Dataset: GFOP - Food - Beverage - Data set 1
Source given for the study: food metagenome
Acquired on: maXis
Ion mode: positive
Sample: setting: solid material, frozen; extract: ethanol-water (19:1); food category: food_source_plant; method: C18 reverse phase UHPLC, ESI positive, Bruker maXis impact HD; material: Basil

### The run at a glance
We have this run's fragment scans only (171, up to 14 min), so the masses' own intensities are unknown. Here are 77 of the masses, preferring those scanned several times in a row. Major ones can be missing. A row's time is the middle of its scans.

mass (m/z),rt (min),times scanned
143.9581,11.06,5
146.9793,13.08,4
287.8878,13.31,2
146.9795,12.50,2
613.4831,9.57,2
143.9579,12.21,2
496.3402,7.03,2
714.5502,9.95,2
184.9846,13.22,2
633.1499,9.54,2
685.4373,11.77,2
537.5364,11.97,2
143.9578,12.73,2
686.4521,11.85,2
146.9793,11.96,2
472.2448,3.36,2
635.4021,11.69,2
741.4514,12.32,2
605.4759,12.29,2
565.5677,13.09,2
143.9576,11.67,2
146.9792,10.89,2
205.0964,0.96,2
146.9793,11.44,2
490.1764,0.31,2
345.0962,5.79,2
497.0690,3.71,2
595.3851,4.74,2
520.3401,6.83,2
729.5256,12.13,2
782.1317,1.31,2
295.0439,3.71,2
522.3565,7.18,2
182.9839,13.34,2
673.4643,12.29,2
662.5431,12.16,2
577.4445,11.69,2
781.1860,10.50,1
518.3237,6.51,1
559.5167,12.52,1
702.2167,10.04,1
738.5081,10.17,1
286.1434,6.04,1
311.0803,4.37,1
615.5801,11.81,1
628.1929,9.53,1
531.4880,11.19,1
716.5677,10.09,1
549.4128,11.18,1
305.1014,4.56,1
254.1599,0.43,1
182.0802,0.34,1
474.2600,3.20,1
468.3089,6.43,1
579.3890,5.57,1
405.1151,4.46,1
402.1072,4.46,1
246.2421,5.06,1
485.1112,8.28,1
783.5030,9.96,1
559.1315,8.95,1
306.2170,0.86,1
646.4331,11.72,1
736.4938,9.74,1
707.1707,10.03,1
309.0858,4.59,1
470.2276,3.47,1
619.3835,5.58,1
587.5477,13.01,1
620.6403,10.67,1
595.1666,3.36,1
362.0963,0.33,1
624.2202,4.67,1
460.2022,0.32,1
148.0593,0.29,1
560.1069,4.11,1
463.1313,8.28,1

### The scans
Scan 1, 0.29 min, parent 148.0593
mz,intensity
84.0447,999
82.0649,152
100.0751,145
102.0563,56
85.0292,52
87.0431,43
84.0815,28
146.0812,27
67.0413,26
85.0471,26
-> Likely glutamic acid, NC(CCC(=O)O)C(=O)O (C5H9NO4, [M+H]+). Likely class: Carboxylic acids and derivatives.
Possible structures for C5H9NO4 [M+H]+ (probability): glutamic acid, NC(CCC(=O)O)C(=O)O: 0.89; none of these: 0.11
Fragment ions: 87.0431 C4H7O2+; 85.0292 C4H5O2+; 84.0447 C4H6NO+

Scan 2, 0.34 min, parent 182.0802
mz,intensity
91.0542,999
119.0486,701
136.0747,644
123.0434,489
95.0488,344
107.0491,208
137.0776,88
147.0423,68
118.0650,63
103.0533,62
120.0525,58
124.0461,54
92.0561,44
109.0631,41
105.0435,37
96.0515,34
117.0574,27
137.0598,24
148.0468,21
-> Level 2: Tyrosine | C9H11NO3 | [M+H]+ | C(c1ccc(O)cc1)C(N)C(=O)O.
Fragment ions: 147.0423 C9H7O2+; 137.0598 C8H9O2+; 136.0747 C8H10NO+ tyrosine immonium; 123.0434 C7H7O2+; 119.0486 C8H7O+; 118.0650 C8H8N+; 109.0631 C7H9O+ from *Cc1ccc(O)cc1; 107.0491 C7H7O+ hydroxybenzyl; 103.0533 C8H7+; 95.0488 C6H7O+ from *c1ccc(O)cc1; 91.0542 C7H7+ benzyl/tropylium

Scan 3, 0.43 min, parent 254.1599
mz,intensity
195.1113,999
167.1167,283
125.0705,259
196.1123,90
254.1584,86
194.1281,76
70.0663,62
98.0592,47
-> Tentatively Verpacamide A, NC(N)=NCCCC1NC(=O)C2CCCN2C1=O or a related isomer (C11H19N5O2, [M+H]+).
Fragment ions: 254.1584 C11H20N5O2+ precursor; 195.1113 C10H15N2O2+; 194.1281 C10H16N3O+; 167.1167 C9H15N2O+; 125.0705 C6H9N2O+; 98.0592 C5H8NO+; 70.0663 C4H8N+

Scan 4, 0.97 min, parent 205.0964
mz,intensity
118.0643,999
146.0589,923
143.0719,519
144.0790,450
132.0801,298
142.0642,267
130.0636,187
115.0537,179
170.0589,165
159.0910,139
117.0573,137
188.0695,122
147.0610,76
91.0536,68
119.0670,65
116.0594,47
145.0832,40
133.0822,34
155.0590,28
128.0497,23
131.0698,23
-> [M+H]+ of Tryptophan (C11H12N2O2); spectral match. NC(Cc1c[nH]c2ccccc12)C(=O)O.
Fragment ions: 188.0695 C11H10NO2+; 170.0589 C11H8NO+; 159.0910 C10H11N2+ tryptophan immonium; 146.0589 C9H8NO+; 144.0790 C10H10N+; 142.0642 C10H8N+; 132.0801 C9H10N+ from *Cc1c[nH]c2ccccc12; 130.0636 C9H8N+ indolylmethyl (quinolinium); 118.0643 C8H8N+ from *c1c[nH]c2ccccc12; 115.0537 C9H7+; 91.0536 C7H7+

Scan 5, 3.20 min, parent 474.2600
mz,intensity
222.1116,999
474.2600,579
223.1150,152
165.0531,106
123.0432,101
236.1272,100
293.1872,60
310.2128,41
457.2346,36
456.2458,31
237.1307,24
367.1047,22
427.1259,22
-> Likely Di-dihydrocaffeoyl spermidine, O=C(CCc1ccc(O)c(O)c1)NCCCCNCCCNC(=O)CCc1ccc(O)c(O)c1 (C25H35N3O6, [M+H]+). Likely class: Phenols.
Possible structures for C25H35N3O6 [M+H]+ (probability): Di-dihydrocaffeoyl spermidine, O=C(CCc1ccc(O)c(O)c1)NCCCCNCCCNC(=O)CCc1ccc(O)c(O)c1: 0.79; NCCCCN(CCCNC(=O)CCc1ccc(O)c(O)c1)C(=O)CCc1ccc(O)c(O)c1: 0.06; NCCCNCCCCN(C(=O)CCc1ccc(O)c(O)c1)C(=O)CCc1ccc(O)c(O)c1: 0.03; NCCCN(CCCCNC(=O)CCc1ccc(O)c(O)c1)C(=O)CCc1ccc(O)c(O)c1: 0.03; none of these: 0.09
Fragment ions: 474.2600 C25H36N3O6+ precursor; 236.1272 C13H18NO3+ from *CCCCNC(=O)CCc1ccc(O)c(O)c1; 222.1116 C12H16NO3+ from *CCCNC(=O)CCc1ccc(O)c(O)c1; 165.0531 C9H9O3+ from *C(=O)CCc1ccc(O)c(O)c1; 123.0432 C7H7O2+ from *Cc1ccc(O)c(O)c1

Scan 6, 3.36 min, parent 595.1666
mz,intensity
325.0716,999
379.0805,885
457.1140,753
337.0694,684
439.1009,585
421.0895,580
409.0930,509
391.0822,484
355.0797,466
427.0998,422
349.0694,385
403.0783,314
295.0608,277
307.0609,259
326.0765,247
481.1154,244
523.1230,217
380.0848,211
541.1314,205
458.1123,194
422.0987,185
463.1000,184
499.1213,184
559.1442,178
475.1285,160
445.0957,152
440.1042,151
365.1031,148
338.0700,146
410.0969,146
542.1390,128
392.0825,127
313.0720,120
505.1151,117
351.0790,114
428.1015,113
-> C27H30O15, seen as [M+H]+. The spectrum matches Vicenin 2, O=c1cc(-c2ccc(O)cc2)oc2c(C3OC(CO)C(O)C(O)C3O)c(O)c(C3OC(CO)C(O)C(O)C3O)c(O)c12 (MSI level 2). The isomer 5,7-dihydroxy-3-(4-hydroxyphenyl)-6,8-bis[3,4,5-trihydroxy-6-(hydroxymethyl)oxan-2-yl]chromen-4-one (O=c1c(-c2ccc(O)cc2)coc2c(C3OC(CO)C(O)C(O)C3O)c(O)c(C3OC(CO)C(O)C(O)C3O)c(O)c12) fits about as well.
Fragment ions: 559.1442 C27H27O13+; 541.1314 C27H25O12+; 523.1230 C27H23O11+; 499.1213 C25H23O11+; 481.1154 C18H25O15+; 463.1000 C25H19O9+; 427.0998 C22H19O9+; 409.0930 C15H21O13+; 391.0822 C15H19O12+; 355.0797 C19H15O7+; 337.0694 C19H13O6+; 307.0609 C18H11O5+; 295.0608 C17H11O5+

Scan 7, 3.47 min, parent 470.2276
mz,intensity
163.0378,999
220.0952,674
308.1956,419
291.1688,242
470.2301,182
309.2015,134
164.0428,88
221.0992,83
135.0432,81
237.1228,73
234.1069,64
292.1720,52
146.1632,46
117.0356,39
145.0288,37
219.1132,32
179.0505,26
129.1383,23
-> [M+H]+, C25H31N3O6, O=C(C=Cc1ccc(O)c(O)c1)NCCCCNCCCNC(=O)C=Cc1ccc(O)c(O)c1, Di-caffeoyl-spermidine [level 2].
Fragment ions: 470.2301 C25H32N3O6+ precursor; 308.1956 C16H26N3O3+; 291.1688 C16H23N2O3+; 234.1069 C8H16N3O5+; 220.0952 C12H14NO3+ from *CCCNC(=O)C=Cc1ccc(O)c(O)c1; 163.0378 C9H7O3+ caffeoyl acylium; 146.1632 C7H20N3+; 129.1383 C7H17N2+

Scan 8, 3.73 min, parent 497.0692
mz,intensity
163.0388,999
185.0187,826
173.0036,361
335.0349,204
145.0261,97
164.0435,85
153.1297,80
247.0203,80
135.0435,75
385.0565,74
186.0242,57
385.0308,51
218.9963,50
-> C22H18O12, seen as [M+Na]+; assigned to Chicoric acid, O=C(C=Cc1ccc(O)c(O)c1)OC(C(=O)O)C(OC(=O)C=Cc1ccc(O)c(O)c1)C(=O)O.
Possible structures for C22H18O12 [M+Na]+ (probability): Chicoric acid, O=C(C=Cc1ccc(O)c(O)c1)OC(C(=O)O)C(OC(=O)C=Cc1ccc(O)c(O)c1)C(=O)O: 0.92; none of these: 0.08
Fragment ions: 385.0565 C19H13O9+; 185.0187 C9H6NaO3+; 173.0036 C4H6NaO6+; 163.0388 C9H7O3+ caffeoyl acylium; 135.0435 C8H7O2+ from *C=Cc1ccc(O)c(O)c1

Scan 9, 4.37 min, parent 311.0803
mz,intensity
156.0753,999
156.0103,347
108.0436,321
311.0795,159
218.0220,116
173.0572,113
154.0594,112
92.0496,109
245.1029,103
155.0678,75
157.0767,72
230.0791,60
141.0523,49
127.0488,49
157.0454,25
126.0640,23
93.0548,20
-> Likely Sulfadimethoxine, COc1cc(NS(=O)(=O)c2ccc(N)cc2)nc(OC)n1 (C12H14N4O4S, [M+H]+).
Possible structures for C12H14N4O4S [M+H]+ (probability): Sulfadimethoxine, COc1cc(NS(=O)(=O)c2ccc(N)cc2)nc(OC)n1: 0.79; sulphamoprine, COc1cc(OC)nc(NS(=O)(=O)c2ccc(N)cc2)n1: 0.09; Sulfadoxine, COc1ncnc(NS(=O)(=O)c2ccc(N)cc2)c1OC: 0.05; none of these: 0.07
Fragment ions: 311.0795 C12H15N4O4S+ precursor; 245.1029 C12H13N4O2+; 218.0220 C6H8N3O4S+ from *S(=O)(=O)Nc1cc(OC)nc(OC)n1; 156.0753 C6H10N3O2+ from *Nc1cc(OC)nc(OC)n1; 156.0103 C6H6NO2S+ from *S(=O)(=O)c1ccc(N)cc1; 154.0594 C6H8N3O2+ from *Nc1cc(OC)nc(OC)n1; 127.0488 C5H7N2O2+; 108.0436 C6H6NO+; 92.0496 C6H6N+ from *c1ccc(N)cc1

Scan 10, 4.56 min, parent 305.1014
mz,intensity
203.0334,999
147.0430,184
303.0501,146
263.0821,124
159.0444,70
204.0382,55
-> Likely Oxypeucedanin, CC(C)(O)C(O)COc1c2ccoc2cc2oc(=O)ccc12 (C16H16O6, [M+H]+).
Possible structures for C16H16O6 [M+H]+ (probability): Oxypeucedanin, CC(C)(O)C(O)COc1c2ccoc2cc2oc(=O)ccc12: 0.80; none of these: 0.20
Fragment ions: 203.0334 C11H7O4+ from *Oc1c2ccoc2cc2oc(=O)ccc12; 159.0444 C10H7O2+; 147.0430 C9H7O2+

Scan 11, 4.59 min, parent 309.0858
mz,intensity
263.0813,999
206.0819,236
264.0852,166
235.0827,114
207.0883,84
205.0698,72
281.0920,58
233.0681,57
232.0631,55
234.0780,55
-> Likely Flazin, O=C(O)c1cc2c([nH]c3ccccc32)c(-c2ccc(CO)o2)n1 (C17H12N2O4, [M+H]+).
Possible structures for C17H12N2O4 [M+H]+ (probability): Flazin, O=C(O)c1cc2c([nH]c3ccccc32)c(-c2ccc(CO)o2)n1: 0.81; none of these: 0.19
Fragment ions: 281.0920 C16H13N2O3+; 263.0813 C16H11N2O2+; 233.0681 C15H9N2O+

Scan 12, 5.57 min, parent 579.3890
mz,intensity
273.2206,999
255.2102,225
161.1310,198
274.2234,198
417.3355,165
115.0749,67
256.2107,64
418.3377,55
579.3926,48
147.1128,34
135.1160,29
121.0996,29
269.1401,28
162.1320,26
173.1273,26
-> Likely Timosaponin a1, CC1CCC2(OC1)OC1CC3C4CCC5CC(OC6OC(CO)C(O)C(O)C6O)CCC5(C)C4CCC3(C)C1C2C or a close isomer (C33H54O8, [M+H]+).
Possible structures (probability): Timosaponin a1, CC1CCC2(OC1)OC1CC3C4CCC5CC(OC6OC(CO)C(O)C(O)C6O)CCC5(C)C4CCC3(C)C1C2C as [M+H]+: 0.20; Asparagoside B, CC(CCC1(O)OC2CC3C4CCC5CC(O)CCC5(C)C4CCC3(C)C2C1C)COC1OC(CO)C(O)C(O)C1O as [M+H-H2O]+: 0.07; none of these: 0.73
Fragment ions: 417.3355 C27H45O3+; 273.2206 C19H29O+; 255.2102 C19H27+; 161.1310 C12H17+; 115.0749 C6H11O2+

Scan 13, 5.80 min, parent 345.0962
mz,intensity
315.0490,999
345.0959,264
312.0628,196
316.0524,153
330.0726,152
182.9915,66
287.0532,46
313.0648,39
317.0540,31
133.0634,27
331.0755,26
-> [M+H]+, C18H16O7, COc1ccc(-c2cc(=O)c3c(O)c(OC)c(O)c(OC)c3o2)cc1, Nevadensin [level 2].
Fragment ions: 345.0959 C18H17O7+ precursor; 315.0490 C16H11O7+; 287.0532 C15H11O6+; 133.0634 C9H9O+

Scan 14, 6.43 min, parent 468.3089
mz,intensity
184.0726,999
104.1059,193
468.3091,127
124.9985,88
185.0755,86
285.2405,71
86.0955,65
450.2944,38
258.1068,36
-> [M+H]+ of LPC 14:0, C22H46NO7P (rule-based lipid annotation).
Fragment ions: 468.3091 C22H47NO7P+ precursor; 285.2405 C17H33O3+; 184.0726 C5H15NO4P+; 124.9985 C2H6O4P+; 104.1059 C5H14NO+; 86.0955 C5H12N+

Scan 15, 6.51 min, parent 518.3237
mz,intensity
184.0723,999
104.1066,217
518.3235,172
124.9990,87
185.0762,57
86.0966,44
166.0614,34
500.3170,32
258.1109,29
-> Lipid: LPC 18:3 (C26H48NO7P, [M+H]+).
Fragment ions: 518.3235 C26H49NO7P+ precursor; 184.0723 C5H15NO4P+; 124.9990 C2H6O4P+; 104.1066 C5H14NO+; 86.0966 C5H12N+

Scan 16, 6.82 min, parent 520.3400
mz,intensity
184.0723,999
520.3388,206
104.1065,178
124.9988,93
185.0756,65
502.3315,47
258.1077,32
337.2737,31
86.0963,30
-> Fragments are those of a lysophosphatidylcholine. Mass fits LPC 18:2, C26H50NO7P, as [M+H]+.
Fragment ions: 520.3388 C26H51NO7P+ precursor; 184.0723 C5H15NO4P+; 124.9988 C2H6O4P+; 104.1065 C5H14NO+

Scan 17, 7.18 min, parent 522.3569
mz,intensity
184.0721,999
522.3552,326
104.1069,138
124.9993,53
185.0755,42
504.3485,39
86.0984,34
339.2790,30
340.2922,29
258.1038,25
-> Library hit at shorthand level: LPC 18:1 | C26H52NO7P | [M+H]+.
Fragment ions: 522.3552 C26H53NO7P+ precursor; 184.0721 C5H15NO4P+; 124.9993 C2H6O4P+; 104.1069 C5H14NO+

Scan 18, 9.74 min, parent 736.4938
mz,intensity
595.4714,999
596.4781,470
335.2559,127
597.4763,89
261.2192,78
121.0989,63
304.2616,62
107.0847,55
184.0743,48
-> phosphatidylethanolamine; PE 36:6; C41H70NO8P; [M+H]+.
Fragment ions: 596.4781 C35H67NO4P+; 595.4714 C39H63O4+; 335.2559 C21H35O3+; 304.2616 C20H34NO+; 261.2192 C18H29O+; 121.0989 C9H13+; 107.0847 C8H11+

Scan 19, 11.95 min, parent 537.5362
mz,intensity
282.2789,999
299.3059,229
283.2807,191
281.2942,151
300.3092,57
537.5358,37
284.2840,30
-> Tentatively N-[2-(hexadecanoylamino)ethyl]hexadecanamide, CCCCCCCCCCCCCCCC(=O)NCCNC(=O)CCCCCCCCCCCCCCC or a related isomer (C34H68N2O2, [M+H]+).
Fragment ions: 537.5358 C34H69N2O2+ precursor; 299.3059 C18H39N2O+; 282.2789 C18H36NO+; 281.2942 C18H37N2+

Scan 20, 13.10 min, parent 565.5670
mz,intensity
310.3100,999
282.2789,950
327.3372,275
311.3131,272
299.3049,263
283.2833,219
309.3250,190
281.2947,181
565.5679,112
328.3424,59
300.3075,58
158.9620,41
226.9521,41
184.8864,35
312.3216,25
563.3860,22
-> Tentatively N-[2-(hexadecanoylamino)ethyl]octadecanamide, CCCCCCCCCCCCCCCCCC(=O)NCCNC(=O)CCCCCCCCCCCCCCC or a related isomer (C36H72N2O2, [M+H]+).
Fragment ions: 565.5679 C36H73N2O2+ precursor; 327.3372 C20H43N2O+; 310.3100 C20H40NO+; 309.3250 C20H41N2+; 299.3049 C18H39N2O+; 282.2789 C18H36NO+; 281.2947 C18H37N2+

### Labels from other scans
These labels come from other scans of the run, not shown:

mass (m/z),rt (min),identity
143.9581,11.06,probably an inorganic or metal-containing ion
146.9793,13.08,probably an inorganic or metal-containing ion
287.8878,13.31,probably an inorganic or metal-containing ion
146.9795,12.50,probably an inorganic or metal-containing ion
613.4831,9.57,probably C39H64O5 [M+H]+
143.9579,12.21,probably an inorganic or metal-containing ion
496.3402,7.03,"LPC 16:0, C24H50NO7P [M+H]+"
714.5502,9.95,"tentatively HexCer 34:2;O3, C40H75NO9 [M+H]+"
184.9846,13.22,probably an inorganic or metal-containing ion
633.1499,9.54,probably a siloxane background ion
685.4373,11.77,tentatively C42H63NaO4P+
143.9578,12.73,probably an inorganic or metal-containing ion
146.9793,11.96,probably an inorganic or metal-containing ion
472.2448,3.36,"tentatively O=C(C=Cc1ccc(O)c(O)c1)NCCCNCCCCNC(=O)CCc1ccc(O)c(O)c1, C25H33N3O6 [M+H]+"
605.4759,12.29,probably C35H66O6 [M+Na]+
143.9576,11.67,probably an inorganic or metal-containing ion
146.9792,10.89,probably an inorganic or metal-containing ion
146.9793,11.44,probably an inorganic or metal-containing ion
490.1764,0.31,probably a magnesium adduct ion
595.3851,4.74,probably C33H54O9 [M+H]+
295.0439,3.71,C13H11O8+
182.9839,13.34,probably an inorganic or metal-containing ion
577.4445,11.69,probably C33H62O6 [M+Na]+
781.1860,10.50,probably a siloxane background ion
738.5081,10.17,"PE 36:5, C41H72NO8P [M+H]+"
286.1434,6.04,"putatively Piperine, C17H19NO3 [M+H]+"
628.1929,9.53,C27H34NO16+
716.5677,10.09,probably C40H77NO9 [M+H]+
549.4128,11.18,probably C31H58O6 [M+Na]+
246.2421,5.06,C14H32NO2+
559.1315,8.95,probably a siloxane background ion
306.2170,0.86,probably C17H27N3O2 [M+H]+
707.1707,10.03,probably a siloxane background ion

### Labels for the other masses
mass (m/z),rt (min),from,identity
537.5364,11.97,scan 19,"tentatively N-[2-(hexadecanoylamino)ethyl]hexadecanamide or an isomer, C34H68N2O2 [M+H]+, usually a lab contaminant"
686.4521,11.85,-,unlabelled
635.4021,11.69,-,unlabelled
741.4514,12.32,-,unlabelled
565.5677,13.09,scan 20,"tentatively N-[2-(hexadecanoylamino)ethyl]octadecanamide or an isomer, C36H72N2O2 [M+H]+, usually a lab contaminant"
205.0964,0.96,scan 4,"putatively Tryptophan, C11H12N2O2 [M+H]+"
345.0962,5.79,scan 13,"putatively Nevadensin, C18H16O7 [M+H]+"
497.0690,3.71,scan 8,"Chicoric acid, C22H18O12 [M+Na]+"
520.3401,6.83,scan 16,"LPC 18:2, C26H50NO7P [M+H]+"
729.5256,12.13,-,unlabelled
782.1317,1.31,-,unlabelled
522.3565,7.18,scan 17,"putatively LPC 18:1, C26H52NO7P [M+H]+"
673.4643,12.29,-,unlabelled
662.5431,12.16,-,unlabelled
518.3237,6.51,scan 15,"LPC 18:3, C26H48NO7P [M+H]+"
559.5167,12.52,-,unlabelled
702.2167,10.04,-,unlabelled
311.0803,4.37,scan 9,"likely Sulfadimethoxine, C12H14N4O4S [M+H]+, often an added standard"
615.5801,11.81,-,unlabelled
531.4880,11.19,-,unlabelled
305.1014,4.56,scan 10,"likely Oxypeucedanin, C16H16O6 [M+H]+"
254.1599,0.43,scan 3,"tentatively Verpacamide A or an isomer, C11H19N5O2 [M+H]+"
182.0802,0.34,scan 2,"putatively Tyrosine, C9H11NO3 [M+H]+"
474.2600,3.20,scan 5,"likely Di-dihydrocaffeoyl spermidine, C25H35N3O6 [M+H]+"
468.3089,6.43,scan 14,"LPC 14:0, C22H46NO7P [M+H]+"
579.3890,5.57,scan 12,"likely Timosaponin a1 or an isomer, C33H54O8 [M+H]+"
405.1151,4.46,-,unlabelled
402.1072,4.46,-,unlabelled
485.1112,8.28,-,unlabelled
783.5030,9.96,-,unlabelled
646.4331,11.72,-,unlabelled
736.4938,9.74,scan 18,"PE 36:6, C41H70NO8P [M+H]+"
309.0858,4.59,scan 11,"likely Flazin, C17H12N2O4 [M+H]+"
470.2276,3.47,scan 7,"putatively Di-caffeoyl-spermidine, C25H31N3O6 [M+H]+"
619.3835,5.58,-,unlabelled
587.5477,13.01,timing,"probably [M+Na]+ of the molecule that gives 565.5677 (tentatively N-[2-(hexadecanoylamino)ethyl]octadecanamide or an isomer), usually a lab contaminant"
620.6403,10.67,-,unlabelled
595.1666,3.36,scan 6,"putatively Vicenin 2 or an isomer, C27H30O15 [M+H]+"
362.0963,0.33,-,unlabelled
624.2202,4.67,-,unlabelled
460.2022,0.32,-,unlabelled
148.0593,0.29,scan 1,"likely glutamic acid, C5H9NO4 [M+H]+"
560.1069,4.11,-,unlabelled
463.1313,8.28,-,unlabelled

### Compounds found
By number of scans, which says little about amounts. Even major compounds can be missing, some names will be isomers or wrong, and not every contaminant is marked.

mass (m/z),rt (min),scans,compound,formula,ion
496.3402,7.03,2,LPC 16:0,C24H50NO7P,[M+H]+
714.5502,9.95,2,tentatively HexCer 34:2;O3,C40H75NO9,[M+H]+
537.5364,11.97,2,"tentatively N-[2-(hexadecanoylamino)ethyl]hexadecanamide or an isomer, usually a lab contaminant",C34H68N2O2,[M+H]+
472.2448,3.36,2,tentatively O=C(C=Cc1ccc(O)c(O)c1)NCCCNCCCCNC(=O)CCc1ccc(O)c(O)c1,C25H33N3O6,[M+H]+
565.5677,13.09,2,"tentatively N-[2-(hexadecanoylamino)ethyl]octadecanamide or an isomer, usually a lab contaminant",C36H72N2O2,[M+H]+
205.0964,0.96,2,putatively Tryptophan,C11H12N2O2,[M+H]+
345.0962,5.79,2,putatively Nevadensin,C18H16O7,[M+H]+
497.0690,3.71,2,Chicoric acid,C22H18O12,[M+Na]+
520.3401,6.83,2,LPC 18:2,C26H50NO7P,[M+H]+
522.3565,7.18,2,putatively LPC 18:1,C26H52NO7P,[M+H]+
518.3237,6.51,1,LPC 18:3,C26H48NO7P,[M+H]+
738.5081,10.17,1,PE 36:5,C41H72NO8P,[M+H]+
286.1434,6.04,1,putatively Piperine,C17H19NO3,[M+H]+
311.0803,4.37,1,"likely Sulfadimethoxine, often an added standard",C12H14N4O4S,[M+H]+
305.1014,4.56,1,likely Oxypeucedanin,C16H16O6,[M+H]+
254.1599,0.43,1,tentatively Verpacamide A or an isomer,C11H19N5O2,[M+H]+
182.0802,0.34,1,putatively Tyrosine,C9H11NO3,[M+H]+
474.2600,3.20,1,likely Di-dihydrocaffeoyl spermidine,C25H35N3O6,[M+H]+
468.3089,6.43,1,LPC 14:0,C22H46NO7P,[M+H]+
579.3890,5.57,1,likely Timosaponin a1 or an isomer,C33H54O8,[M+H]+
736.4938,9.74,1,PE 36:6,C41H70NO8P,[M+H]+
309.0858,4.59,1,likely Flazin,C17H12N2O4,[M+H]+
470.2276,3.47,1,putatively Di-caffeoyl-spermidine,C25H31N3O6,[M+H]+
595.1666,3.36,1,putatively Vicenin 2 or an isomer,C27H30O15,[M+H]+
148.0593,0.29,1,likely glutamic acid,C5H9NO4,[M+H]+